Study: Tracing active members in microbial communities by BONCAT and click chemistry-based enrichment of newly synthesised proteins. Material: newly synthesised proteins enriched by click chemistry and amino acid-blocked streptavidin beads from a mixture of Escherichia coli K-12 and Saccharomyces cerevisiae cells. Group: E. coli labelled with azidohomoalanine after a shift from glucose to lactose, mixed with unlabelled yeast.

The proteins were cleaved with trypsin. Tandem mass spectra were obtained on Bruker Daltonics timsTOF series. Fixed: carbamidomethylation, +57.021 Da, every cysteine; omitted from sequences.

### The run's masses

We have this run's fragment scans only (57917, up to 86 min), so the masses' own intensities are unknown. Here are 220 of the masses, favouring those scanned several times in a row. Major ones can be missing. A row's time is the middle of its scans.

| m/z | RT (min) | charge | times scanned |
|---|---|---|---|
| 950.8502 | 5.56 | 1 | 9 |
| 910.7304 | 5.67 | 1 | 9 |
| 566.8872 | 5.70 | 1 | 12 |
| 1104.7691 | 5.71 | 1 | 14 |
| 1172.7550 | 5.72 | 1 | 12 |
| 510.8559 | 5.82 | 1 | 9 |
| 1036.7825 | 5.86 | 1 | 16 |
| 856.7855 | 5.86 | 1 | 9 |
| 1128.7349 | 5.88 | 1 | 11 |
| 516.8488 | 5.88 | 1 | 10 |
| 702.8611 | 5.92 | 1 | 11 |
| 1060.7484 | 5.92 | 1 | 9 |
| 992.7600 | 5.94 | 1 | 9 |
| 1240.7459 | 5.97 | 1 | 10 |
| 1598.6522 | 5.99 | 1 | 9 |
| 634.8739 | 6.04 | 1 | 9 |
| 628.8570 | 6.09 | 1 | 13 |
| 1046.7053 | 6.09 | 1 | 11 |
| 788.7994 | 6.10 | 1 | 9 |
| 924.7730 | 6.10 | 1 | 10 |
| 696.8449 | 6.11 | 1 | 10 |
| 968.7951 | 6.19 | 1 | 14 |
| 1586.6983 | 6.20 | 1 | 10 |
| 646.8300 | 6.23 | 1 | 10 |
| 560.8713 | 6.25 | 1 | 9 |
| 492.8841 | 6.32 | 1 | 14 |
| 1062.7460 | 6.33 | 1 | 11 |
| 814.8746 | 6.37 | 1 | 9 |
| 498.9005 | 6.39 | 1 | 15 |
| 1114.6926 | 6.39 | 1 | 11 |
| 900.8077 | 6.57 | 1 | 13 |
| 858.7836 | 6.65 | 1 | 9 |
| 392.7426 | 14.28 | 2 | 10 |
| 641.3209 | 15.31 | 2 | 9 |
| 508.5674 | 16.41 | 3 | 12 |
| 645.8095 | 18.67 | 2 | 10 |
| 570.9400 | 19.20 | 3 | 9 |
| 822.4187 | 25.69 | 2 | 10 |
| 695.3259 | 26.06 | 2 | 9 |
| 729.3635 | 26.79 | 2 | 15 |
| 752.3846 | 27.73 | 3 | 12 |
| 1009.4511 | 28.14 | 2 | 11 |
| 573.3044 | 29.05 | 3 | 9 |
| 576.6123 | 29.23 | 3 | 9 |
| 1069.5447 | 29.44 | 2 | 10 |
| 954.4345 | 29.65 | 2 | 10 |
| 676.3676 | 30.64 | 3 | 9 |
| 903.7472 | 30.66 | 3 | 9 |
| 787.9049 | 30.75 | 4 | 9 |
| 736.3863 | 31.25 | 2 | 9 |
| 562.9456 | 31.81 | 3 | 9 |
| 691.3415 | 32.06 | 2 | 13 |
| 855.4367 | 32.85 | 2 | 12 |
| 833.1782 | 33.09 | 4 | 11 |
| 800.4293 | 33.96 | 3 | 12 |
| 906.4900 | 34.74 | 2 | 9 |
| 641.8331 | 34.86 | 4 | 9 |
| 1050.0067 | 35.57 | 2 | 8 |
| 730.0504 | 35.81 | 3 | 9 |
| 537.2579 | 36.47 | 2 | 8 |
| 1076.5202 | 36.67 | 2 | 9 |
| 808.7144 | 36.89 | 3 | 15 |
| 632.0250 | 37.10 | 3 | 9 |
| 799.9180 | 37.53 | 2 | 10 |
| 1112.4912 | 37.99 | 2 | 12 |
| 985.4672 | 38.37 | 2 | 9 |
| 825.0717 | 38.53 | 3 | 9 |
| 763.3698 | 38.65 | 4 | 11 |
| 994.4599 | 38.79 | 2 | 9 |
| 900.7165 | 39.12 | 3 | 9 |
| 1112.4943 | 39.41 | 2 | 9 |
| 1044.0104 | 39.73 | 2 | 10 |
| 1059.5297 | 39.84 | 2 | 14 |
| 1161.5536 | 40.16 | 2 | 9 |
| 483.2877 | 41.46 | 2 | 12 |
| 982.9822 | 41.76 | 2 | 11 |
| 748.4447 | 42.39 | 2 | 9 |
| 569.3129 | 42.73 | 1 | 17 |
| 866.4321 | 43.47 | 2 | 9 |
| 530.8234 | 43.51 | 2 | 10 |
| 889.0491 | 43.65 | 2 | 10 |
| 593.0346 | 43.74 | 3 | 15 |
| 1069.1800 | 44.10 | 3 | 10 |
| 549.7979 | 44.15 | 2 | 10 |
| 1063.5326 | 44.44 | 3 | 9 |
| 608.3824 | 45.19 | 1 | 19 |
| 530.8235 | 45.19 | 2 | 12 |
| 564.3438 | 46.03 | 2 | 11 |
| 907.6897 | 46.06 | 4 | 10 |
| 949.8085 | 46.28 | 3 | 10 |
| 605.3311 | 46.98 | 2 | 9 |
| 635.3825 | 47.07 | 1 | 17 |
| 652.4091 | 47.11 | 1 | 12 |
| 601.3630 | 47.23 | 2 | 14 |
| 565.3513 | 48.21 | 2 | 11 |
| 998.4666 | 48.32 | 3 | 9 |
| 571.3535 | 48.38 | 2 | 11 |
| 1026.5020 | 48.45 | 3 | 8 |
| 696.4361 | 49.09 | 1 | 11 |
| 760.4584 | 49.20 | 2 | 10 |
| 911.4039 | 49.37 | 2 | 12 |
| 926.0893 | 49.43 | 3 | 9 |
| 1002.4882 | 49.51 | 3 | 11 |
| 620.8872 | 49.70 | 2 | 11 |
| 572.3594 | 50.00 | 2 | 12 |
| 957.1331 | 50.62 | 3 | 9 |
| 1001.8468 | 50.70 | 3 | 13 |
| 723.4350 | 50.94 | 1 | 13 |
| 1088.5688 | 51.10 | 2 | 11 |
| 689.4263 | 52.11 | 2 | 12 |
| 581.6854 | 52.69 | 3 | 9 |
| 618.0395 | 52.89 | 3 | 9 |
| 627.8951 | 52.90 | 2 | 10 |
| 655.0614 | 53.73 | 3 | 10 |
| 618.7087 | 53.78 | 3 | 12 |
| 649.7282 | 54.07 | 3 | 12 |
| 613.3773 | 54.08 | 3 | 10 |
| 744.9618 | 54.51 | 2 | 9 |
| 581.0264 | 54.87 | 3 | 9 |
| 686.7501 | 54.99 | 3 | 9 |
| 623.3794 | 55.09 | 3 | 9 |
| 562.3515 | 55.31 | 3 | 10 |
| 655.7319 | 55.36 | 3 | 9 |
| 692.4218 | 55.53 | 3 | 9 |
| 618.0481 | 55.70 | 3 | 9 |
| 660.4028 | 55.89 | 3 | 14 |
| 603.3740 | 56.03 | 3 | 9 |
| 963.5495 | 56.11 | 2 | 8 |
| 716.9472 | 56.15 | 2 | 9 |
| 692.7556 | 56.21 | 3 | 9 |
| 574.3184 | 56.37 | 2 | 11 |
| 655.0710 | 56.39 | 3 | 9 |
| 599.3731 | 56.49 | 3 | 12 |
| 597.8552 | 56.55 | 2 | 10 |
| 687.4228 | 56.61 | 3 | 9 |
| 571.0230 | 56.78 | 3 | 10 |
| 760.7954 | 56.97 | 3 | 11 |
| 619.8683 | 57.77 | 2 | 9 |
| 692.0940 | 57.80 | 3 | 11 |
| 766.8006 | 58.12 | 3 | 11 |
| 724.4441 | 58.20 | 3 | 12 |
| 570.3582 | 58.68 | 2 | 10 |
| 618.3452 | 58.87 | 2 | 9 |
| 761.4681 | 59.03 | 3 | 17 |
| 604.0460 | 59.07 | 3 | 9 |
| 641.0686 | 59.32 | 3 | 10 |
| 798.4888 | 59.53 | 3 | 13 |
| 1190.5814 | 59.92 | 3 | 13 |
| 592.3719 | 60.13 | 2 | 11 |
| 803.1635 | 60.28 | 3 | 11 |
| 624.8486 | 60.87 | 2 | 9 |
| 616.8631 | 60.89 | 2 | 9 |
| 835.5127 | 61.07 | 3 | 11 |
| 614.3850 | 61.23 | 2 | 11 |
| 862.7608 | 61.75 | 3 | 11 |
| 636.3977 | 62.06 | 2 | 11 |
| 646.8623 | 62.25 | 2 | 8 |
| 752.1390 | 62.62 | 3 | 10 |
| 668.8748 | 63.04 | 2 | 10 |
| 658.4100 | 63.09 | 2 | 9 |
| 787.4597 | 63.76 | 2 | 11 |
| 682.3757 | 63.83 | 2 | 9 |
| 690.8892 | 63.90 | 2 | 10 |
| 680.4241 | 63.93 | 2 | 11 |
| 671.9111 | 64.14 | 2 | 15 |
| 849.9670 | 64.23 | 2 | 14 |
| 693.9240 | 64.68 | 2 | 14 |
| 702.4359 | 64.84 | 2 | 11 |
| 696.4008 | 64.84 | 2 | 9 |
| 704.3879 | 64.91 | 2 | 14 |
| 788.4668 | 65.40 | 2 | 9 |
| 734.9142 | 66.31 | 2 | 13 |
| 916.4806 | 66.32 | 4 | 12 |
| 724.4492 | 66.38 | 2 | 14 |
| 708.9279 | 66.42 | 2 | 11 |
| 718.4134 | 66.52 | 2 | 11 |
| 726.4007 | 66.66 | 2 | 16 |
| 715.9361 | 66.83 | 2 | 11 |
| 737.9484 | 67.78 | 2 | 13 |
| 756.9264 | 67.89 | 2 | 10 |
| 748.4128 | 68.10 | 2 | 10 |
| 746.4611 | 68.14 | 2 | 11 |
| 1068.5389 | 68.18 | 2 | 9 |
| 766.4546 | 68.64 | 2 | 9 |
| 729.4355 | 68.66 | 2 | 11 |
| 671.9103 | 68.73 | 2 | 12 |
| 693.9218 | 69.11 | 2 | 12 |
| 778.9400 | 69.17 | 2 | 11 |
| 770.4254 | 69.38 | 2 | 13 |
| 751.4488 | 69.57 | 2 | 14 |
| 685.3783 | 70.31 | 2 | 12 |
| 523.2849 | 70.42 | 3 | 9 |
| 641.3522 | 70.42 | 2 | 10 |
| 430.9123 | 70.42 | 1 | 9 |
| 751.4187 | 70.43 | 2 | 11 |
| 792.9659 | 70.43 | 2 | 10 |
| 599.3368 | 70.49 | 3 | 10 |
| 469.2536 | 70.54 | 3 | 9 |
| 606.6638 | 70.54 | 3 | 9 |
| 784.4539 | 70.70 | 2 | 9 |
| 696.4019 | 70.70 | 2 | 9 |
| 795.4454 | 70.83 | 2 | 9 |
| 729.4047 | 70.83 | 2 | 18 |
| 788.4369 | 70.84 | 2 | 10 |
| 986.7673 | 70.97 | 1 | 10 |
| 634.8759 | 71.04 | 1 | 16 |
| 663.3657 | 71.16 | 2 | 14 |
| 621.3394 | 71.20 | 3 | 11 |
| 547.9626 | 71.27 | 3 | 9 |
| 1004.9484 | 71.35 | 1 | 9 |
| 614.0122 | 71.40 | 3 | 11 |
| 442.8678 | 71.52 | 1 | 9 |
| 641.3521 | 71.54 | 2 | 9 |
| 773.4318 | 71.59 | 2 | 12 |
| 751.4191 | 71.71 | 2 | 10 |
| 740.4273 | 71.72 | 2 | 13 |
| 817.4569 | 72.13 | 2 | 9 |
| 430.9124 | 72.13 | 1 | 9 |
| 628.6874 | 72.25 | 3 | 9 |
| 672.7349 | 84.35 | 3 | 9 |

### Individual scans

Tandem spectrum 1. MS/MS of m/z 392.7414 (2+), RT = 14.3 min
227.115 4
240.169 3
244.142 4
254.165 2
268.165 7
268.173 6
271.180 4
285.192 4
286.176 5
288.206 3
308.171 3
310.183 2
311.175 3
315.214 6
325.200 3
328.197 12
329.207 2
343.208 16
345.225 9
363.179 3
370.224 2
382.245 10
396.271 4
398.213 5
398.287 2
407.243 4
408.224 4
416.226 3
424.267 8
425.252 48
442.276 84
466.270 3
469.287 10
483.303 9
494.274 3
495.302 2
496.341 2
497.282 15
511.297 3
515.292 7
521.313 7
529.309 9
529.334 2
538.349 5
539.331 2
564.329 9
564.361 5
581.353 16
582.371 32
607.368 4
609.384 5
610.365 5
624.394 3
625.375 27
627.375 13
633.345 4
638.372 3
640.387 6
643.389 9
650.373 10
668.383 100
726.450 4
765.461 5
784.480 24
Likeliest peptide: VSRPGLR
Confidence in the match: 90%
Protein: Small ribosomal subunit protein uS8 (rpsH, P0A7W9)
Assigned peaks: 668.383 [y(6)-NH3] | 442.276 [y(4)] | 425.252 [y(4)-NH3] | 582.371 [a(6)] | 784.480 [p] | 581.353 [y(5)-NH3] | 343.208 [b(3)] | 497.282 [b(5)] | 328.197 [y(3)-NH3] | 469.287 [a(5)] | 345.225 [y(3)] | 424.267 [y(4)-H2O] | 268.165 [PGL internal] | 315.214 [a(3)] | 398.213 [SRPG internal] | 610.365 [b(6)] | 244.142 [SR internal] | 288.206 [y(2)] | 325.200 [b(3)-H2O]

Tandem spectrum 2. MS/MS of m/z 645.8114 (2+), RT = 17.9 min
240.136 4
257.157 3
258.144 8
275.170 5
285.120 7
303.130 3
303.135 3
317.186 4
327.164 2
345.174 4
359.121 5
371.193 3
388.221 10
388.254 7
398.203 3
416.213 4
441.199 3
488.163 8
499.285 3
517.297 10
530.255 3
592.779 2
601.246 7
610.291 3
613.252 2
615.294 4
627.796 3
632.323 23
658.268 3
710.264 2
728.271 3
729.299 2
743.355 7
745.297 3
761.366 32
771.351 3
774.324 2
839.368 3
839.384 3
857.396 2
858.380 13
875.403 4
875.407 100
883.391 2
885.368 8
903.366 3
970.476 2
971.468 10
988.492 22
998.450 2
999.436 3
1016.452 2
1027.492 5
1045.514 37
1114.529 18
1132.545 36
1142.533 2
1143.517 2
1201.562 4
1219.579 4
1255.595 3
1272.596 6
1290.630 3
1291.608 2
Likeliest peptide: ASSGLNEDEIQK
Confidence in the match: 99%
Protein: Chaperone protein DnaK (dnaK, P0A6Z0)
Assigned peaks: 875.407 [y(7)] | 1045.514 [y(9)] | 1132.545 [y(10)] | 761.366 [y(6)] | 632.323 [y(5)] | 988.492 [y(8)] | 1114.529 [y(10)-H2O] | 858.380 [y(7)-NH3] | 388.221 [a(5)] | 517.297 [y(4)] | 971.468 [y(8)-NH3] | 488.163 [NEDE internal] | 258.144 [y(2)-NH3] | 388.254 [y(3)] | 743.355 [y(6)-H2O] | 285.120 [b(4)-H2O] | 275.170 [y(2)] | 359.121 [NED internal] | 1201.562 [y(11)-H2O] | 345.174 [SSGL internal] | 1219.579 [y(11)] | 416.213 [b(5)] | 615.294 [y(5)-NH3] | 371.193 [EIQ internal] | 398.203 [b(5)-H2O] | 903.366 [b(9)] | 530.255 [b(6)] | 303.130 [b(4)] | 499.285 [y(4)-H2O] | 610.291 [y(11)++] | 1016.452 [b(10)] | 774.324 [b(8)] | 970.476 [y(8)-H2O] | 857.396 [y(7)-H2O]

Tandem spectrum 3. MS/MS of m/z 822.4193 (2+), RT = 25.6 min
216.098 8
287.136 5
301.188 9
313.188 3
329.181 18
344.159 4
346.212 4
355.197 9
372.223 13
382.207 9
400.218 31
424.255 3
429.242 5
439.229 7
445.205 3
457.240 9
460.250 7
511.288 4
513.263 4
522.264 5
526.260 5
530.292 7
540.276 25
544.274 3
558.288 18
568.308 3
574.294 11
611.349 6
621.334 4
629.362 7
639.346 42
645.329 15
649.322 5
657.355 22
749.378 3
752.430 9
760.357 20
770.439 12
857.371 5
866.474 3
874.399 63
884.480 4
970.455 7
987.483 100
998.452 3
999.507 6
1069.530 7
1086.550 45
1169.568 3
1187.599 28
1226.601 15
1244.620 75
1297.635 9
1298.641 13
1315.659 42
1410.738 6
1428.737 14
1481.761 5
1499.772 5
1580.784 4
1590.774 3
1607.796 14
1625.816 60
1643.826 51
Likeliest peptide: SGALAGTVLNDANNQAK
Confidence in the match: 99%
Protein: D-galactose/methyl-galactoside binding periplasmic protein MglB (mglB, P0AEE5)
Assigned peaks: 987.483 [y(9)] | 1244.620 [y(12)] | 874.399 [y(8)] | 1643.826 [p] | 1086.550 [y(10)] | 1315.659 [y(13)] | 639.346 [b(8)-H2O] | 400.218 [b(5)] | 1187.599 [y(11)] | 540.276 [b(7)-H2O] | 657.355 [b(8)] | 760.357 [y(7)] | 329.181 [b(4)] | 558.288 [b(7)] | 645.329 [y(6)] | 1226.601 [y(12)-H2O] | 1428.737 [y(14)] | 372.223 [a(5)] | 1298.641 [b(14)] | 770.439 [b(9)] | 574.294 [y(5)] | 457.240 [b(6)] | 752.430 [b(9)-H2O] | 1297.635 [y(13)-H2O] | 301.188 [a(4)] | 382.207 [b(5)-H2O] | 216.098 [b(3)] | 439.229 [b(6)-H2O] | 460.250 [y(4)] | 1069.530 [y(10)-NH3] | 629.362 [a(8)] | 530.292 [a(7)] | 970.455 [y(9)-NH3] | 1410.738 [y(14)-H2O] | 999.507 [b(11)] | 857.371 [y(8)-NH3] | 1499.772 [y(15)] | 429.242 [a(6)] | 1481.761 [y(15)-H2O] | 649.322 [y(13)-H2O++] | 346.212 [y(3)] | 884.480 [b(10)] | 866.474 [b(10)-H2O] | 313.188 [GALA internal]

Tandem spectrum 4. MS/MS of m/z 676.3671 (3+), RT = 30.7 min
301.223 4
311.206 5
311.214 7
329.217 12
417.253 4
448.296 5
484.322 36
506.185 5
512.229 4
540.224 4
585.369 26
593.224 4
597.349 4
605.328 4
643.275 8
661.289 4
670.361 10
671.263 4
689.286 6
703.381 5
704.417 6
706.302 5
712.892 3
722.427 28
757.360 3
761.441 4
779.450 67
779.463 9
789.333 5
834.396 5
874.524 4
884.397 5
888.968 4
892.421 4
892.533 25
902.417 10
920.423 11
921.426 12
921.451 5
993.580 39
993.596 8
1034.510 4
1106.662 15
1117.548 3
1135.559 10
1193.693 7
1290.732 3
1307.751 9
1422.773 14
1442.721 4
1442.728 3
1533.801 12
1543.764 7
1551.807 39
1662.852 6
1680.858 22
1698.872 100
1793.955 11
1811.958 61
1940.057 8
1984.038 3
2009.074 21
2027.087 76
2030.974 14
Likeliest peptide: SKIFEDNSLTIGHTPLVR
Confidence in the match: 99%
Protein: Cysteine synthase A (cysK, P0ABK6)
Assigned peaks: 1698.872 [y(15)] | 2027.087 [p] | 779.450 [y(7)] | 1811.958 [y(16)] | 1551.807 [y(14)] | 993.580 [y(9)] | 484.322 [y(4)] | 722.427 [y(6)] | 585.369 [y(5)] | 892.533 [y(8)] | 1680.858 [y(15)-H2O] | 1106.662 [y(10)] | 1422.773 [y(13)] | 921.426 [b(8)] | 1533.801 [y(14)-H2O] | 329.217 [b(3)] | 1793.955 [y(16)-H2O] | 1135.559 [b(10)] | 670.361 [p-H2O+++] | 1940.057 [y(17)] | 1543.764 [b(14)] | 1193.693 [y(11)] | 704.417 [y(6)-H2O] | 311.206 [b(3)-H2O] | 506.185 [FEDN internal] | 834.396 [b(7)] | 605.328 [b(5)] | 597.349 [y(11)++] | 874.524 [y(8)-H2O] | 301.223 [a(3)] | 1034.510 [b(9)] | 761.441 [y(7)-H2O] | 1442.728 [b(13)] | 1117.548 [b(10)-H2O]

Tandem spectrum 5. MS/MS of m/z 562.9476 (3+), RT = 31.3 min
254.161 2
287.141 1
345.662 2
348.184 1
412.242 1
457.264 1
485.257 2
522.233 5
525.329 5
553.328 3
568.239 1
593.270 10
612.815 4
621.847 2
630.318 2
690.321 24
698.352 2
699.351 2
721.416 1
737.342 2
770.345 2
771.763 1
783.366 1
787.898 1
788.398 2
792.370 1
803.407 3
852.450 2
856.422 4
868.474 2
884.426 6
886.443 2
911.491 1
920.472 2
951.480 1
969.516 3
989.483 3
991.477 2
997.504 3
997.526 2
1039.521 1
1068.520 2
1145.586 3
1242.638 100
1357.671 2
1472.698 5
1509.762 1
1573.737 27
Likeliest peptide: LTDDPRWLPAMSER
Confidence in the match: 99%
Protein: Beta-galactosidase (lacZ, P00722)
Assigned peaks: 1242.638 [y(10)] | 1573.737 [y(13)] | 690.321 [y(6)] | 593.270 [y(5)] | 884.426 [b(7)] | 1472.698 [y(12)] | 522.233 [y(4)] | 612.815 [y(10)-H2O++] | 997.504 [b(8)] | 1145.586 [y(9)] | 969.516 [a(8)] | 803.407 [y(7)] | 989.483 [y(8)] | 254.161 [PR internal] | 698.352 [b(6)] | 1357.671 [y(11)] | 345.662 [y(6)++] | 721.416 [PRWLPA internal]

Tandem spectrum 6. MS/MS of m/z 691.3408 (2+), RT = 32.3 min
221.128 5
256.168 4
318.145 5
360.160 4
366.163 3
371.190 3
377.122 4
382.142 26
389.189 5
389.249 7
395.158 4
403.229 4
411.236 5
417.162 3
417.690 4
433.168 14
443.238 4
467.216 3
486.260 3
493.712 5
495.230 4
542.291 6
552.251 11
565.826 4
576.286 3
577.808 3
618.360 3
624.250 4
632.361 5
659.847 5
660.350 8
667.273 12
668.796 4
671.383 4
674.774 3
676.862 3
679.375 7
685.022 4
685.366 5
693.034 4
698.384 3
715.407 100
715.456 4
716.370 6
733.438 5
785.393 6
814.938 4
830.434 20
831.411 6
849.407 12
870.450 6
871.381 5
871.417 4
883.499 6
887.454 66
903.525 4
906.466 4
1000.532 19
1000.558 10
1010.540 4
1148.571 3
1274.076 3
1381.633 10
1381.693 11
Likeliest peptide: YAM(ox)IGDPTGALTR
Confidence in the match: 99%
Protein: Alkyl hydroperoxide reductase C (ahpC, P0AE10)
Assigned peaks: 715.407 [y(7)] | 887.454 [y(9)] | 382.142 [b(3)] | 830.434 [y(8)] | 1000.532 [y(10)] | 667.273 [b(6)] | 552.251 [b(5)] | 389.249 [y(3)] | 318.145 [b(3)-CH4SO] | 495.230 [b(4)] | 618.360 [y(6)] | 698.384 [y(7)-NH3]

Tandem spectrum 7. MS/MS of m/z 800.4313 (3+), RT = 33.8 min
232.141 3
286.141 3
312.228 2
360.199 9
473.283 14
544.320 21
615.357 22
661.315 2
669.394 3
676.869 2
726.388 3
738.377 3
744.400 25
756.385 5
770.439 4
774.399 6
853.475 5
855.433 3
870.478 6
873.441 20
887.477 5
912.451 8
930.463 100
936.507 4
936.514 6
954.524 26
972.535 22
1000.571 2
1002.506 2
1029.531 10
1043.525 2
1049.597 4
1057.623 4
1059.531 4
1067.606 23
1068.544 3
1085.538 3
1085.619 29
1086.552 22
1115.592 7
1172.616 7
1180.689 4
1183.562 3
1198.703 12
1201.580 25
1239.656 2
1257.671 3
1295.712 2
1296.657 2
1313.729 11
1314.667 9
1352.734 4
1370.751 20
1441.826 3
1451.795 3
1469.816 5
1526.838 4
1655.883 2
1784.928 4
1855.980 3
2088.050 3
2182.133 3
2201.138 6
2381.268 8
Likeliest peptide: VVINKDTTTIIDGVGEEAAIQGR
Confidence in the match: 99%
Protein: Chaperonin GroEL (groEL, P0A6F7)
Assigned peaks: 930.463 [y(9)] | 1085.619 [b(10)] | 954.524 [b(9)-H2O] | 744.400 [y(7)] | 1201.580 [y(12)] | 1067.606 [b(10)-H2O] | 615.357 [y(6)] | 1086.552 [y(11)] | 972.535 [b(9)] | 544.320 [y(5)] | 1370.751 [b(13)] | 873.441 [y(8)] | 473.283 [y(4)] | 1198.703 [b(11)] | 1313.729 [b(12)] | 1029.531 [y(10)] | 360.199 [y(3)] | 1314.667 [y(13)] | 912.451 [y(9)-H2O] | 2201.138 [y(21)] | 1469.816 [b(14)] | 756.385 [y(15)-NH3++] | 853.475 [b(8)-H2O] | 1057.623 [a(10)] | 1180.689 [b(11)-H2O] | 1352.734 [b(13)-H2O] | 770.439 [b(7)] | 1784.928 [b(17)] | 1526.838 [b(15)] | 1441.826 [a(14)] | 855.433 [y(8)-H2O] | 1068.544 [y(11)-H2O] | 669.394 [b(6)] | 726.388 [y(7)-H2O] | 286.141 [IDG internal] | 2088.050 [y(20)] | 1183.562 [y(12)-H2O] | 232.141 [y(2)] | 676.869 [b(13)-H2O++] | 1295.712 [b(12)-H2O] | 1296.657 [y(13)-H2O] | 1655.883 [b(16)] | 312.228 [b(3)]

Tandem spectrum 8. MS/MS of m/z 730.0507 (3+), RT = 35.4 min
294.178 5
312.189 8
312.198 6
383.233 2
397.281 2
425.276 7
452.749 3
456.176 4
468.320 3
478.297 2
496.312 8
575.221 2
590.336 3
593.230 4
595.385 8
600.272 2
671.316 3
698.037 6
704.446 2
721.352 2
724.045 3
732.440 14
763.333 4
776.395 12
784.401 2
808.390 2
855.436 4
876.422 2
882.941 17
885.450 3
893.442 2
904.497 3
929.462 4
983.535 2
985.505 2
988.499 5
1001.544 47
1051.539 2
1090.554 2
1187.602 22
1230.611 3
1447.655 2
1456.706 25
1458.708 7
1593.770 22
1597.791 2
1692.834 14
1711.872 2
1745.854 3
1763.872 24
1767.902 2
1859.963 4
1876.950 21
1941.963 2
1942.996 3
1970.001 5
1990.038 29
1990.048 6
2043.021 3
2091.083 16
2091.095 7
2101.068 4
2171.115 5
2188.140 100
Likeliest peptide: PTLIAVHPENDPKGEGMAIAK
Confidence in the match: 99%
Protein: Ketol-acid reductoisomerase (NADP(+)) (ilvC, P05793)
Assigned peaks: 2188.140 [p] | 1001.544 [y(10)] | 1990.038 [y(19)] | 1456.706 [y(14)] | 1763.872 [y(17)] | 1187.602 [b(11)] | 1593.770 [y(15)] | 1876.950 [y(18)] | 1692.834 [y(16)] | 732.440 [b(7)] | 776.395 [y(8)] | 595.385 [b(6)] | 496.312 [b(5)] | 312.189 [b(3)] | 2091.095 [y(20)] | 425.276 [b(4)] | 294.178 [b(3)-H2O] | 929.462 [b(18)++] | 468.320 [a(5)] | 724.045 [p-H2O+++] | 1745.854 [y(17)-H2O] | 452.749 [y(9)++] | 1230.611 [y(12)] | 590.336 [y(6)] | 904.497 [y(9)] | 397.281 [a(4)] | 704.446 [a(7)] | 983.535 [y(10)-H2O] | 478.297 [b(5)-H2O]

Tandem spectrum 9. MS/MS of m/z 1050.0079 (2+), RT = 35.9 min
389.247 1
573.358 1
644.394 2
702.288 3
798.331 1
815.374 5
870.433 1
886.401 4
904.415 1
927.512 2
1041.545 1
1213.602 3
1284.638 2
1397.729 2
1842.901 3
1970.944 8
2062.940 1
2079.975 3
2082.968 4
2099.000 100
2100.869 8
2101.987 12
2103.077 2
Likeliest peptide: GAQN(deam)GCIIAGDNPDAALALEK
Confidence in the match: 95%
Protein: Carbamoyl phosphate synthase small chain (carA, P0A6F2)
Assigned peaks: 2099.000 [p] | 1970.944 [y(19)] | 815.374 [b(8)] | 886.401 [b(9)] | 1842.901 [y(18)] | 702.288 [b(7)] | 1213.602 [y(12)] | 1284.638 [y(13)] | 1397.729 [y(14)] | 927.512 [y(9)] | 644.394 [y(6)] | 798.331 [b(8)-NH3] | 389.247 [y(3)] | 573.358 [y(5)] | 1041.545 [y(10)]

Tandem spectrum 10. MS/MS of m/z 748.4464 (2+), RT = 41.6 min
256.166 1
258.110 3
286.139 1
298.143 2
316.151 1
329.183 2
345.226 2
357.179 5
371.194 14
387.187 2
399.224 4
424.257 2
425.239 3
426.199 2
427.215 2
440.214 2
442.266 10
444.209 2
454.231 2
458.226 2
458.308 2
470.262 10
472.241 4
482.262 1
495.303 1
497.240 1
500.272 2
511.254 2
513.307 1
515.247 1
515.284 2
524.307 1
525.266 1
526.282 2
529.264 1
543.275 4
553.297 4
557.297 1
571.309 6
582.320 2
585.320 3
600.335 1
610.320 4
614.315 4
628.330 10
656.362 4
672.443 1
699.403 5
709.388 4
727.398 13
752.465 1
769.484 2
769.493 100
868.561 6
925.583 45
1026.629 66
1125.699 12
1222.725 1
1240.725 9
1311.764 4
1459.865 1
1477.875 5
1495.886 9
Likeliest peptide: LAADVTGVPTLLVAR
Confidence in the match: 99%
Protein: Isocitrate lyase (aceA, P0A9G6)
Assigned peaks: 769.493 [y(7)] | 1026.629 [y(10)] | 925.583 [y(9)] | 371.194 [b(4)] | 727.398 [b(8)] | 1125.699 [y(11)] | 442.266 [a(5)] | 628.330 [b(7)] | 470.262 [b(5)] | 1495.886 [p] | 1240.725 [y(12)] | 868.561 [y(8)] | 571.309 [b(6)] | 699.403 [a(8)] | 357.179 [AADV internal] | 1311.764 [y(13)] | 553.297 [b(6)-H2O] | 709.388 [b(8)-H2O] | 610.320 [b(7)-H2O] | 258.110 [AAD internal] | 345.226 [y(3)] | 458.308 [y(4)] | 387.187 [ADVT internal] | 672.443 [y(6)] | 256.166 [b(3)] | 1222.725 [y(12)-H2O] | 600.335 [a(7)] | 286.139 [ADV internal] | 752.465 [y(7)-NH3] | 316.151 [DVT internal]

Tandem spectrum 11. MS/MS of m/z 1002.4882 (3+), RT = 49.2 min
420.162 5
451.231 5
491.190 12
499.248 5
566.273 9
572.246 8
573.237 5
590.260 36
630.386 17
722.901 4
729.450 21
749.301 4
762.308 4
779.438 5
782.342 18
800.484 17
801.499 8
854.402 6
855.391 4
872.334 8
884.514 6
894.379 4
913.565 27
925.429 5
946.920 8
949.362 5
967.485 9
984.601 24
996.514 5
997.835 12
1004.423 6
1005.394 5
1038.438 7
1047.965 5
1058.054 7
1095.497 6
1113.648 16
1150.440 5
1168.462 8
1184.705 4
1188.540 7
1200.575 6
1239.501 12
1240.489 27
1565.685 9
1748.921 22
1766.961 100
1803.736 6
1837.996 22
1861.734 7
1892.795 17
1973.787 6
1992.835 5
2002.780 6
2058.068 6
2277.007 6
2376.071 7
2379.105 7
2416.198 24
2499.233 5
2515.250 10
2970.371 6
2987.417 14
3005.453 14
Likeliest peptide: GM(ox)NTAVGDEGGYAPNLGSNAEALAVIAEAVK
Confidence in the match: 99%
Protein: Enolase (eno, P0A6Q1)
Assigned peaks: 1766.961 [y(18)] | 590.260 [b(6)] | 913.565 [y(9)] | 984.601 [y(10)] | 2416.198 [y(25)] | 1837.996 [y(19)] | 729.450 [y(7)] | 630.386 [y(6)] | 800.484 [y(8)] | 1892.795 [b(20)] | 1113.648 [y(11)] | 3005.453 [p] | 1239.501 [b(13)] | 491.190 [b(5)] | 2515.250 [y(26)] | 1168.462 [b(12)] | 572.246 [b(6)-H2O] | 1058.054 [y(22)++] | 2376.071 [b(25)] | 1803.736 [b(19)-H2O] | 2058.068 [y(21)] | 2277.007 [b(24)] | 573.237 [b(6)-NH3] | 1005.394 [b(11)] | 1150.440 [b(12)-H2O] | 762.308 [b(8)]

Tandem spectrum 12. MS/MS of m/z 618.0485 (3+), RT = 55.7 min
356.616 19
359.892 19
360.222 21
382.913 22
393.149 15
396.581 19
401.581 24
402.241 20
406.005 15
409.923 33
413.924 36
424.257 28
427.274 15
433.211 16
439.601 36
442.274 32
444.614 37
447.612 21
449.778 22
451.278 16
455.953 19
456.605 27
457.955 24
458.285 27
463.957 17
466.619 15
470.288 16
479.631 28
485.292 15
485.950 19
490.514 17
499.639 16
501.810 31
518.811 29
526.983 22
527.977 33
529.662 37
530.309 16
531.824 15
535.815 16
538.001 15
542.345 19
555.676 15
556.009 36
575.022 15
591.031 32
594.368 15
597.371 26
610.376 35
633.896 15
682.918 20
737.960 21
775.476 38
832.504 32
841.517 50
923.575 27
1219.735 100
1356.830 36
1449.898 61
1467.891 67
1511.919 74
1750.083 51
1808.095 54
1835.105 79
Likeliest peptide: PFALGAVLAVVALWLRR
Confidence in the match: 60%
Protein: Alpha-ketoglutarate permease (kgtP, P0AEX3), if the peptide is right
Assigned peaks: 542.345 [y(9)++] | 427.274 [y(3)-NH3]

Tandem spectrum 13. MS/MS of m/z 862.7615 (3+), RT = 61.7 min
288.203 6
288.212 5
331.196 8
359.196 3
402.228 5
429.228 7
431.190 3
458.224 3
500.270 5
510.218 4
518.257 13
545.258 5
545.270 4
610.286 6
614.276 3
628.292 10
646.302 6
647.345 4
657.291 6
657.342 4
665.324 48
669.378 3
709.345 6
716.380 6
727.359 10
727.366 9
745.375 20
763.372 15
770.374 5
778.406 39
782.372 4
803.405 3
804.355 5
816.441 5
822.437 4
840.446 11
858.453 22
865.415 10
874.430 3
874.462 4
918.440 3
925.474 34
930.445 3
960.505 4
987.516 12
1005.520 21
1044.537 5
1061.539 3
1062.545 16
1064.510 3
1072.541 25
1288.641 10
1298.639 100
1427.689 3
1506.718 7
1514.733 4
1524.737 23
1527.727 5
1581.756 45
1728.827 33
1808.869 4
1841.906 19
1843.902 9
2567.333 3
Likeliest peptide: STGIADTVLFGPEPEFFLFDDIR
Confidence in the match: 99%
Protein: Glutamine synthetase (glnA, P0A9C7)
Assigned peaks: 1298.639 [y(10)] | 665.324 [y(5)] | 1581.756 [y(13)] | 778.406 [y(6)] | 925.474 [y(7)] | 1728.827 [y(14)] | 1072.541 [y(8)] | 1524.737 [y(12)] | 858.453 [b(9)] | 1005.520 [b(10)] | 745.375 [b(8)] | 1841.906 [y(15)] | 1062.545 [b(11)] | 518.257 [y(4)] | 987.516 [b(10)-H2O] | 840.446 [b(9)-H2O] | 727.359 [b(8)-H2O] | 628.292 [b(7)-H2O] | 1288.641 [b(13)] | 331.196 [a(4)] | 1506.718 [y(12)-H2O] | 288.203 [y(2)] | 646.302 [b(7)] | 1044.537 [b(11)-H2O] | 545.258 [b(6)] | 1808.869 [b(17)] | 782.372 [y(13)-H2O++] | 1514.733 [b(15)] | 359.196 [b(4)] | 431.190 [FGPE internal] | 1427.689 [y(11)]

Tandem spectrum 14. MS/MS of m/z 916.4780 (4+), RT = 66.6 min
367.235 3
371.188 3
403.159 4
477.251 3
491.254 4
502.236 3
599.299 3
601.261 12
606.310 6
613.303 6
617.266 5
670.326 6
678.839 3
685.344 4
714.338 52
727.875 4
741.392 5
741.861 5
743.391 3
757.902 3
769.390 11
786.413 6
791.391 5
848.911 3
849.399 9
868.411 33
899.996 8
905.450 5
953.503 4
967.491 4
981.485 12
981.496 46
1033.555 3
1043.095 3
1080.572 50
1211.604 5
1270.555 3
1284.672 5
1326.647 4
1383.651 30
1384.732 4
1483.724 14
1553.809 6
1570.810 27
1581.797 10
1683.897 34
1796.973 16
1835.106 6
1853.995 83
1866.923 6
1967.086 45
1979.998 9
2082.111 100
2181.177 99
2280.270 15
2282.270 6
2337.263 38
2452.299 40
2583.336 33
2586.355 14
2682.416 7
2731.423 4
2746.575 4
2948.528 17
Likeliest peptide: VRDDDIPGLVMDGVVDLGIIGENVLEEELLNRR
Confidence in the match: 99%
Protein: ATP phosphoribosyltransferase (hisG, P60757)
Assigned peaks: 2082.111 [y(18)] | 2181.177 [y(19)] | 1853.995 [y(16)] | 714.338 [b(6)] | 1080.572 [b(10)] | 981.496 [b(9)] | 1967.086 [y(17)] | 2452.299 [y(22)] | 2337.263 [y(21)] | 1683.897 [y(14)] | 2583.336 [y(23)] | 868.411 [b(8)] | 1383.651 [b(13)] | 1570.810 [y(13)] | 1796.973 [y(15)] | 2280.270 [y(20)] | 601.261 [b(5)] | 1581.797 [b(15)] | 1979.998 [b(19)] | 2682.416 [y(24)] | 1866.923 [b(18)] | 606.310 [b(11)++] | 1553.809 [y(13)-NH3] | 613.303 [PGLVMD internal] | 741.861 [b(14)++] | 791.391 [b(15)++] | 1211.604 [b(11)] | 905.450 [b(17)++] | 1384.732 [y(11)] | 953.503 [a(9)] | 1326.647 [b(12)] | 491.254 [b(9)++] | 367.235 [PGLV internal] | 848.911 [b(16)++] | 371.188 [DGVV internal]

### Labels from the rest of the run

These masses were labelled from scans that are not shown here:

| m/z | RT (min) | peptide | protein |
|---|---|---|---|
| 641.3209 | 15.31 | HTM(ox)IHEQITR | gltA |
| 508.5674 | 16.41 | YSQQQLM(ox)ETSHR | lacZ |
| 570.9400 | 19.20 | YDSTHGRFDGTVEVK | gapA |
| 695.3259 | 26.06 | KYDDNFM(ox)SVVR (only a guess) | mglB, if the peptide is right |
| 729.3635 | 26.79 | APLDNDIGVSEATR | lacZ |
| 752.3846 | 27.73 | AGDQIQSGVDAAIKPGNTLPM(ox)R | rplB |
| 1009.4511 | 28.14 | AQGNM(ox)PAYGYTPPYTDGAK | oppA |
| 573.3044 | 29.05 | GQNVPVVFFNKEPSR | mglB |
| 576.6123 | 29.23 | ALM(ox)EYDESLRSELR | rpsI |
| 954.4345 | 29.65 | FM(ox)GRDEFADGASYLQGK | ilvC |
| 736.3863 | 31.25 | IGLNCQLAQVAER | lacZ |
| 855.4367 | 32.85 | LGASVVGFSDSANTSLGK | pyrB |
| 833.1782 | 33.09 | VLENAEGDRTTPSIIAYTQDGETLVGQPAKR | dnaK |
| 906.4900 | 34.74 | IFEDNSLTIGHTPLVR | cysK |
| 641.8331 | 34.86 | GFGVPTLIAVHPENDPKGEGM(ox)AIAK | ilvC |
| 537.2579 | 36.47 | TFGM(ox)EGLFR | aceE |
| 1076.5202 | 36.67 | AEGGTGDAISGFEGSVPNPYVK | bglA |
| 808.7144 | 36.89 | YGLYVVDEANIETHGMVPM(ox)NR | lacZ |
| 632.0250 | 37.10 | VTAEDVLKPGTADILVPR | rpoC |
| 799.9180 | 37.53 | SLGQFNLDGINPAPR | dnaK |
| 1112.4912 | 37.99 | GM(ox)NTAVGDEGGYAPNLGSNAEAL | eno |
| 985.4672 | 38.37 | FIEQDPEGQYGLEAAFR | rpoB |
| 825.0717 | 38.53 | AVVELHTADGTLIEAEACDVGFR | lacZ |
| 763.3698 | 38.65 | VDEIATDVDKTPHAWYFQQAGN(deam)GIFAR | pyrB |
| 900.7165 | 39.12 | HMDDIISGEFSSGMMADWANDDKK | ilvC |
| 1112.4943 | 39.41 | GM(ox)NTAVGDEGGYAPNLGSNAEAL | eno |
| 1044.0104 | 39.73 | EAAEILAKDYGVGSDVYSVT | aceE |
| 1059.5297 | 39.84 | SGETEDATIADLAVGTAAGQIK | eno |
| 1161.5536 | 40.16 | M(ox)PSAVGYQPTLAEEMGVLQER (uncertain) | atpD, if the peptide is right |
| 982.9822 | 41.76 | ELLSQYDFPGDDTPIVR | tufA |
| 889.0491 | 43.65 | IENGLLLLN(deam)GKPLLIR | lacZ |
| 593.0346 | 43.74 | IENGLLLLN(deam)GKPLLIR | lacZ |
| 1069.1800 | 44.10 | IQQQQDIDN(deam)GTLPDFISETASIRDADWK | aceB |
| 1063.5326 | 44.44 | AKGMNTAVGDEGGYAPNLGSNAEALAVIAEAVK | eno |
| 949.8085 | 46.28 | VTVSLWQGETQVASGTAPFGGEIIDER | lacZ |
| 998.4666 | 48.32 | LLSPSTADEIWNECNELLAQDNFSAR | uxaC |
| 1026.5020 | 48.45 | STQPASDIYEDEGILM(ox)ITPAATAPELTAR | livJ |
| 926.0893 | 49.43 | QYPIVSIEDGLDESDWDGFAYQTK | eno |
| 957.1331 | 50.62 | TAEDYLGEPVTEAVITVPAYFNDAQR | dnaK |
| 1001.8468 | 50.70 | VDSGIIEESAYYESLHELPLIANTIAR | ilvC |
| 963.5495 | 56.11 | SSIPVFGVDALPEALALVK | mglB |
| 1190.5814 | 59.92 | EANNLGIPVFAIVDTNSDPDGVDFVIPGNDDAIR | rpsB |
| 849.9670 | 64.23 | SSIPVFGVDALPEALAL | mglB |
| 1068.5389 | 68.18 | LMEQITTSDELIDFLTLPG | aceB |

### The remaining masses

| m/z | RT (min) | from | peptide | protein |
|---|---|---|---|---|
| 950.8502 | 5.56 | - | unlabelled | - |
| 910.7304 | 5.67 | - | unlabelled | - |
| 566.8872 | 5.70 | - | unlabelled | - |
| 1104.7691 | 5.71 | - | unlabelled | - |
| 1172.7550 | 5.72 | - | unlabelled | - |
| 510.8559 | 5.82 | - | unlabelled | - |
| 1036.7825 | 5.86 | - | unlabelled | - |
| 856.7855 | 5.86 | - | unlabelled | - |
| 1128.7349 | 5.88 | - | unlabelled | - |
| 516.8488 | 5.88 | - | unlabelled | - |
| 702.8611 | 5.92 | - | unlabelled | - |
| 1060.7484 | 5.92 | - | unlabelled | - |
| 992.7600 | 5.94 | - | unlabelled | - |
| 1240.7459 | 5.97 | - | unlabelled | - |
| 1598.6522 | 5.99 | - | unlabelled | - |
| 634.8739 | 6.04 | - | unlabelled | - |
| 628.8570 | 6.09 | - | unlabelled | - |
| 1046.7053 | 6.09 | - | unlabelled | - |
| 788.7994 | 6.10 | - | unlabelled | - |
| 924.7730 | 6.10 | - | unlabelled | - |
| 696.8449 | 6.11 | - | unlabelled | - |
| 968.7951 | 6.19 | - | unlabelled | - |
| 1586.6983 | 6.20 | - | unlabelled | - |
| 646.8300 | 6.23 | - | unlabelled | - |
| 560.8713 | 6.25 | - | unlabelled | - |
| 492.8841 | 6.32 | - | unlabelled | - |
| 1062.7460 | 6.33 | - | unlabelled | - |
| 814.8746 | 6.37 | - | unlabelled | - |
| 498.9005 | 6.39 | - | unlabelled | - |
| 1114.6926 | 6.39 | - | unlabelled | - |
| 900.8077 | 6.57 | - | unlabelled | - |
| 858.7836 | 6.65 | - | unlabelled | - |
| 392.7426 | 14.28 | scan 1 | VSRPGLR | rpsH |
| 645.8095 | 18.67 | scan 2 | ASSGLNEDEIQK | dnaK |
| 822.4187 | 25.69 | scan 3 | SGALAGTVLNDANNQAK | mglB |
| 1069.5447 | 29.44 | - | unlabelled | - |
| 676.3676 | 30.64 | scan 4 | SKIFEDNSLTIGHTPLVR | cysK |
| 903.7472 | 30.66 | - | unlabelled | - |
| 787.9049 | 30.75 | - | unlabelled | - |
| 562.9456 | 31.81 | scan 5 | LTDDPRWLPAMSER | lacZ |
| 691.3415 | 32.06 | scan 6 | YAM(ox)IGDPTGALTR | ahpC |
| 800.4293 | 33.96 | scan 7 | VVINKDTTTIIDGVGEEAAIQGR | groEL |
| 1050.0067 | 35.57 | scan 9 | GAQN(deam)GCIIAGDNPDAALALEK | carA |
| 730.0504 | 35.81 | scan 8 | PTLIAVHPENDPKGEGMAIAK | ilvC |
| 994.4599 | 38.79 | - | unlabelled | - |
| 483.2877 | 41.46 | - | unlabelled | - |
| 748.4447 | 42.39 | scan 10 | LAADVTGVPTLLVAR | aceA |
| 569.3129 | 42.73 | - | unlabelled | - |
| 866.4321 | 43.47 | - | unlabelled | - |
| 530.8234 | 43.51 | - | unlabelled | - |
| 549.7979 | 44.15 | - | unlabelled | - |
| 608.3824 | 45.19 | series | likely a PEG-type polymer or detergent, one of a series 44.026 Da apart in neutral mass | - |
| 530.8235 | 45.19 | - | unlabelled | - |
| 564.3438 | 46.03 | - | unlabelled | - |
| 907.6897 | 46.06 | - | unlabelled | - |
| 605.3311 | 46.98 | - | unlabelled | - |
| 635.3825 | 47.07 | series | likely a PEG-type polymer or detergent, one of a series 44.026 Da apart in neutral mass | - |
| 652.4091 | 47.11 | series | likely a PEG-type polymer or detergent, one of a series 44.026 Da apart in neutral mass | - |
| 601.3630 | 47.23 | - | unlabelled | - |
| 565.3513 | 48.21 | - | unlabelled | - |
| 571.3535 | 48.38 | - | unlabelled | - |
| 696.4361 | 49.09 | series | likely a PEG-type polymer or detergent, one of a series 44.026 Da apart in neutral mass | - |
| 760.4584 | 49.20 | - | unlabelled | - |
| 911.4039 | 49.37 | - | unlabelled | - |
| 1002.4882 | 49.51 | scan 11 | GM(ox)NTAVGDEGGYAPNLGSNAEALAVIAEAVK | eno |
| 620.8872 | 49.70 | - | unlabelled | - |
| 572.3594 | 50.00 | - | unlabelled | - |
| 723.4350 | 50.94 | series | likely a PEG-type polymer or detergent, one of a series 44.026 Da apart in neutral mass | - |
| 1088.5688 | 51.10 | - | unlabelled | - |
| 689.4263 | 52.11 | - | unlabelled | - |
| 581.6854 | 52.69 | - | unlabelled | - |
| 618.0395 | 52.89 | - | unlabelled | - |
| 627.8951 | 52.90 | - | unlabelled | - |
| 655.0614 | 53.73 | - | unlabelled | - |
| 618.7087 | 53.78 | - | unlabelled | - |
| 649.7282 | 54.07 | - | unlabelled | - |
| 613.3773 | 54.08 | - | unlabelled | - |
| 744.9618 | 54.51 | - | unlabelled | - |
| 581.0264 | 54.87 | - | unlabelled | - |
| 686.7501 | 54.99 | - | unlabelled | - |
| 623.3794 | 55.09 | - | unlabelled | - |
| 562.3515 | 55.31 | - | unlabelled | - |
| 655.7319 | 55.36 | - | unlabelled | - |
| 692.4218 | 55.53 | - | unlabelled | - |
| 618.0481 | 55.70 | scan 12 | PFALGAVLAVVALWLRR (uncertain) | kgtP, if the peptide is right |
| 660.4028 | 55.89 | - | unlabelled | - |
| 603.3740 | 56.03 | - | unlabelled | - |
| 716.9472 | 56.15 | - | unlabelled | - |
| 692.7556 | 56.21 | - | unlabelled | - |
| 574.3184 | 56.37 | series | likely a PEG-type polymer or detergent, one of a series 44.026 Da apart in neutral mass | - |
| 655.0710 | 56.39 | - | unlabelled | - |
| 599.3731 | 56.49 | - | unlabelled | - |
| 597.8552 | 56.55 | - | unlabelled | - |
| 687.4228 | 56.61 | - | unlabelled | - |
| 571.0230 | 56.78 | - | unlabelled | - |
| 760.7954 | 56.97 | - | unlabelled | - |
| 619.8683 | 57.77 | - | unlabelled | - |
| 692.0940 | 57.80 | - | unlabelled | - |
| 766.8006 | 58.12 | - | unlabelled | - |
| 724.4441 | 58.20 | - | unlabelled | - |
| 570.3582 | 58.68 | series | likely a PEG-type polymer or detergent, one of a series 44.026 Da apart in neutral mass | - |
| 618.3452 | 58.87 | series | likely a PEG-type polymer or detergent, one of a series 44.026 Da apart in neutral mass | - |
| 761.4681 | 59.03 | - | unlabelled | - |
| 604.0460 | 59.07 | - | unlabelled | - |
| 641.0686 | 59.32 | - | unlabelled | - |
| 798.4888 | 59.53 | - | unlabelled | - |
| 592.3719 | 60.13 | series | likely a PEG-type polymer or detergent, one of a series 44.026 Da apart in neutral mass | - |
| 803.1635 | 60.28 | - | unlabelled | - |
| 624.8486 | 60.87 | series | likely a PEG-type polymer or detergent, one of a series 44.026 Da apart in neutral mass | - |
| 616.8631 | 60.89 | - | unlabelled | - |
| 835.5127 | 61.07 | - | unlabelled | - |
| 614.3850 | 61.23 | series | likely a PEG-type polymer or detergent, one of a series 44.026 Da apart in neutral mass | - |
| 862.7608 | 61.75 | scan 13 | STGIADTVLFGPEPEFFLFDDIR | glnA |
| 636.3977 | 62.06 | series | likely a PEG-type polymer or detergent, one of a series 44.026 Da apart in neutral mass | - |
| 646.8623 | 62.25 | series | likely a PEG-type polymer or detergent, one of a series 44.026 Da apart in neutral mass | - |
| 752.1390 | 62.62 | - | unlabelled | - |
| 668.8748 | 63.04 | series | likely a PEG-type polymer or detergent, one of a series 44.026 Da apart in neutral mass | - |
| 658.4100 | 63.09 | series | likely a PEG-type polymer or detergent, one of a series 44.026 Da apart in neutral mass | - |
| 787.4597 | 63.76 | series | likely a PEG-type polymer or detergent, one of a series 44.026 Da apart in neutral mass | - |
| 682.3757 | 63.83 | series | likely a PEG-type polymer or detergent, one of a series 44.026 Da apart in neutral mass | - |
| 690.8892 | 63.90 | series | likely a PEG-type polymer or detergent, one of a series 44.026 Da apart in neutral mass | - |
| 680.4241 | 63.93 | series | likely a PEG-type polymer or detergent, one of a series 44.026 Da apart in neutral mass | - |
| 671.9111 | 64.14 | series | likely a PEG-type polymer or detergent, one of a series 44.026 Da apart in neutral mass | - |
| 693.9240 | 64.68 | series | likely a PEG-type polymer or detergent, one of a series 44.026 Da apart in neutral mass | - |
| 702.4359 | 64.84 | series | likely a PEG-type polymer or detergent, one of a series 44.026 Da apart in neutral mass | - |
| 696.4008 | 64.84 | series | likely a PEG-type polymer or detergent, one of a series 44.026 Da apart in neutral mass | - |
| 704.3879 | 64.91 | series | likely a PEG-type polymer or detergent, one of a series 44.026 Da apart in neutral mass | - |
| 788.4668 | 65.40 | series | likely a PEG-type polymer or detergent, one of a series 44.026 Da apart in neutral mass | - |
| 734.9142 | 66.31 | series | likely a PEG-type polymer or detergent, one of a series 44.026 Da apart in neutral mass | - |
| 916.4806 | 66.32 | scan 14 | VRDDDIPGLVMDGVVDLGIIGENVLEEELLNRR | hisG |
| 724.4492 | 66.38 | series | likely a PEG-type polymer or detergent, one of a series 44.026 Da apart in neutral mass | - |
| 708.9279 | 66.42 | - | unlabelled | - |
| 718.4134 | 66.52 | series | likely a PEG-type polymer or detergent, one of a series 44.026 Da apart in neutral mass | - |
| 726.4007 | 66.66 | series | likely a PEG-type polymer or detergent, one of a series 44.026 Da apart in neutral mass | - |
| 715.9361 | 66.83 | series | likely a PEG-type polymer or detergent, one of a series 44.026 Da apart in neutral mass | - |
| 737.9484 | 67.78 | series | likely a PEG-type polymer or detergent, one of a series 44.026 Da apart in neutral mass | - |
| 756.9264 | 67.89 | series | likely a PEG-type polymer or detergent, one of a series 44.026 Da apart in neutral mass | - |
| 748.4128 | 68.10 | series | likely a PEG-type polymer or detergent, one of a series 44.026 Da apart in neutral mass | - |
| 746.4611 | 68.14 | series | likely a PEG-type polymer or detergent, one of a series 44.026 Da apart in neutral mass | - |
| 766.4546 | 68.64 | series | likely a PEG-type polymer or detergent, one of a series 44.026 Da apart in neutral mass | - |
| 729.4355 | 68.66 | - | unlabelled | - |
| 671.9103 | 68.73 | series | likely a PEG-type polymer or detergent, one of a series 44.026 Da apart in neutral mass | - |
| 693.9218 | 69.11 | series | likely a PEG-type polymer or detergent, one of a series 44.026 Da apart in neutral mass | - |
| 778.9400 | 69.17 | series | likely a PEG-type polymer or detergent, one of a series 44.026 Da apart in neutral mass | - |
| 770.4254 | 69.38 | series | likely a PEG-type polymer or detergent, one of a series 44.026 Da apart in neutral mass | - |
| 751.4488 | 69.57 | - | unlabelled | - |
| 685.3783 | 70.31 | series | likely a PEG-type polymer or detergent, one of a series 44.026 Da apart in neutral mass | - |
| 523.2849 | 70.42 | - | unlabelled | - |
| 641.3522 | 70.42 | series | likely a PEG-type polymer or detergent, one of a series 44.026 Da apart in neutral mass | - |
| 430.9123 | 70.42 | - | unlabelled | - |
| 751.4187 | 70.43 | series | likely a PEG-type polymer or detergent, one of a series 44.026 Da apart in neutral mass | - |
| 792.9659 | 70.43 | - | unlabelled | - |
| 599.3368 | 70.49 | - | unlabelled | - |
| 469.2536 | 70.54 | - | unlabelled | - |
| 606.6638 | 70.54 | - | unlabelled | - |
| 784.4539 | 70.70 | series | likely a PEG-type polymer or detergent, one of a series 44.026 Da apart in neutral mass | - |
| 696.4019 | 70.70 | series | likely a PEG-type polymer or detergent, one of a series 44.026 Da apart in neutral mass | - |
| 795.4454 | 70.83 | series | likely a PEG-type polymer or detergent, one of a series 44.026 Da apart in neutral mass | - |
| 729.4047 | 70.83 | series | likely a PEG-type polymer or detergent, one of a series 44.026 Da apart in neutral mass | - |
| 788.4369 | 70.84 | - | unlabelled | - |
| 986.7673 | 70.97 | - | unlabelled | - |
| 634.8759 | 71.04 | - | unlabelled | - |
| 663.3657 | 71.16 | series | likely a PEG-type polymer or detergent, one of a series 44.026 Da apart in neutral mass | - |
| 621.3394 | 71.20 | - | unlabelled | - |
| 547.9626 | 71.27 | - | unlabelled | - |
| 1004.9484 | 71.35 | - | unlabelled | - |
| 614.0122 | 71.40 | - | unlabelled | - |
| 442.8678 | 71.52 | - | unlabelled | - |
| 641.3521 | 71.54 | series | likely a PEG-type polymer or detergent, one of a series 44.026 Da apart in neutral mass | - |
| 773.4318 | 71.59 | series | likely a PEG-type polymer or detergent, one of a series 44.026 Da apart in neutral mass | - |
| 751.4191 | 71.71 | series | likely a PEG-type polymer or detergent, one of a series 44.026 Da apart in neutral mass | - |
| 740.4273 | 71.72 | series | likely a PEG-type polymer or detergent, one of a series 44.026 Da apart in neutral mass | - |
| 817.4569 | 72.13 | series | likely a PEG-type polymer or detergent, one of a series 44.026 Da apart in neutral mass | - |
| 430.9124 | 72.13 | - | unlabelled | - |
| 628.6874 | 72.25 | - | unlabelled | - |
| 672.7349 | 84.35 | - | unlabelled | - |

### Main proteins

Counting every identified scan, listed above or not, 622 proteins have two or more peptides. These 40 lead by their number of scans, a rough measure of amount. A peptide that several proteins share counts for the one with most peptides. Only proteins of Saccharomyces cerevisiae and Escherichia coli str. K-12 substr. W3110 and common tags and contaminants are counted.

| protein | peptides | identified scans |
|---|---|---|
| Ketol-acid reductoisomerase (NADP(+)) (ilvC, P05793) | 153 | 710 |
| Beta-galactosidase (lacZ, P00722) | 204 | 665 |
| Chaperonin GroEL (groEL, P0A6F7) | 153 | 533 |
| D-galactose/methyl-galactoside binding periplasmic protein MglB (mglB, P0AEE5) | 123 | 496 |
| Enolase (eno, P0A6Q1) | 103 | 436 |
| DNA-directed RNA polymerase subunit beta' (rpoC, P0A8T8) | 143 | 407 |
| Uronate isomerase (uxaC, P0A8G3) | 102 | 400 |
| Glyceraldehyde-3-phosphate dehydrogenase A (gapA, P0A9B4) | 108 | 396 |
| Elongation factor Tu (tufA, P0A6N3) | 96 | 360 |
| Isocitrate lyase (aceA, P0A9G6) | 111 | 354 |
| DNA-directed RNA polymerase subunit beta (rpoB, P0A8V4) | 134 | 316 |
| Chaperone protein DnaK (dnaK, P0A6Z0) | 103 | 296 |
| Pyruvate dehydrogenase E1 component (aceE, P0AFG9) | 116 | 272 |
| Lactaldehyde dehydrogenase (aldA, P25553) | 88 | 259 |
| Malate synthase A (aceB, P08997) | 78 | 249 |
| Cysteine synthase A (cysK, P0ABK6) | 83 | 247 |
| Isocitrate dehydrogenase [NADP] (icd, P08200) | 88 | 232 |
| Tryptophanase (tnaA, P0A853) | 83 | 221 |
| Glutamine synthetase (glnA, P0A9C7) | 74 | 221 |
| Keratin, type I cytoskeletal 9 (KRT9, P35527, Homo sapiens), a common contaminant | 63 | 215 |
| Aspartate carbamoyltransferase catalytic subunit (pyrB, P0A788) | 63 | 205 |
| Large ribosomal subunit protein uL2 (rplB, P60424) | 50 | 195 |
| Keratin, type II cytoskeletal 1 (KRT1, P04264, Homo sapiens), a common contaminant | 71 | 184 |
| Dihydrolipoyllysine-residue acetyltransferase component of pyruvate dehydrogenase complex (aceF, P06959) | 70 | 174 |
| Keratin, type I cytoskeletal 10 (KRT10, P13645, Homo sapiens), a common contaminant | 71 | 169 |
| Inosine-5'-monophosphate dehydrogenase (guaB, P0ADG8) | 64 | 167 |
| Citrate synthase (gltA, P0ABH7) | 54 | 156 |
| Dipeptide-binding protein (dppA, P23847) | 55 | 152 |
| Pyruvate kinase I (pykF, P0AD62) | 62 | 150 |
| S-adenosylmethionine synthase (metK, P0A819) | 42 | 148 |
| Transketolase 1 (tktA, P27302) | 67 | 145 |
| Trigger factor (tig, P0A851) | 54 | 145 |
| Phosphoglycerate kinase (pgk, Q8XD03) | 56 | 141 |
| ATP synthase subunit beta (atpD, P0ABB6) | 46 | 139 |
| Galactokinase (galK, P0A6T4) | 59 | 137 |
| Small ribosomal subunit protein uS5 (rpsE, P0A7W3) | 23 | 137 |
| Dihydrolipoyl dehydrogenase (lpdA, P0A9P2) | 51 | 129 |
| Leu/Ile/Val-binding protein (livJ, P0AD98) | 56 | 127 |
| Alpha-galactosidase (melA, P06720) | 44 | 124 |
| ATP phosphoribosyltransferase (hisG, P60757) | 38 | 123 |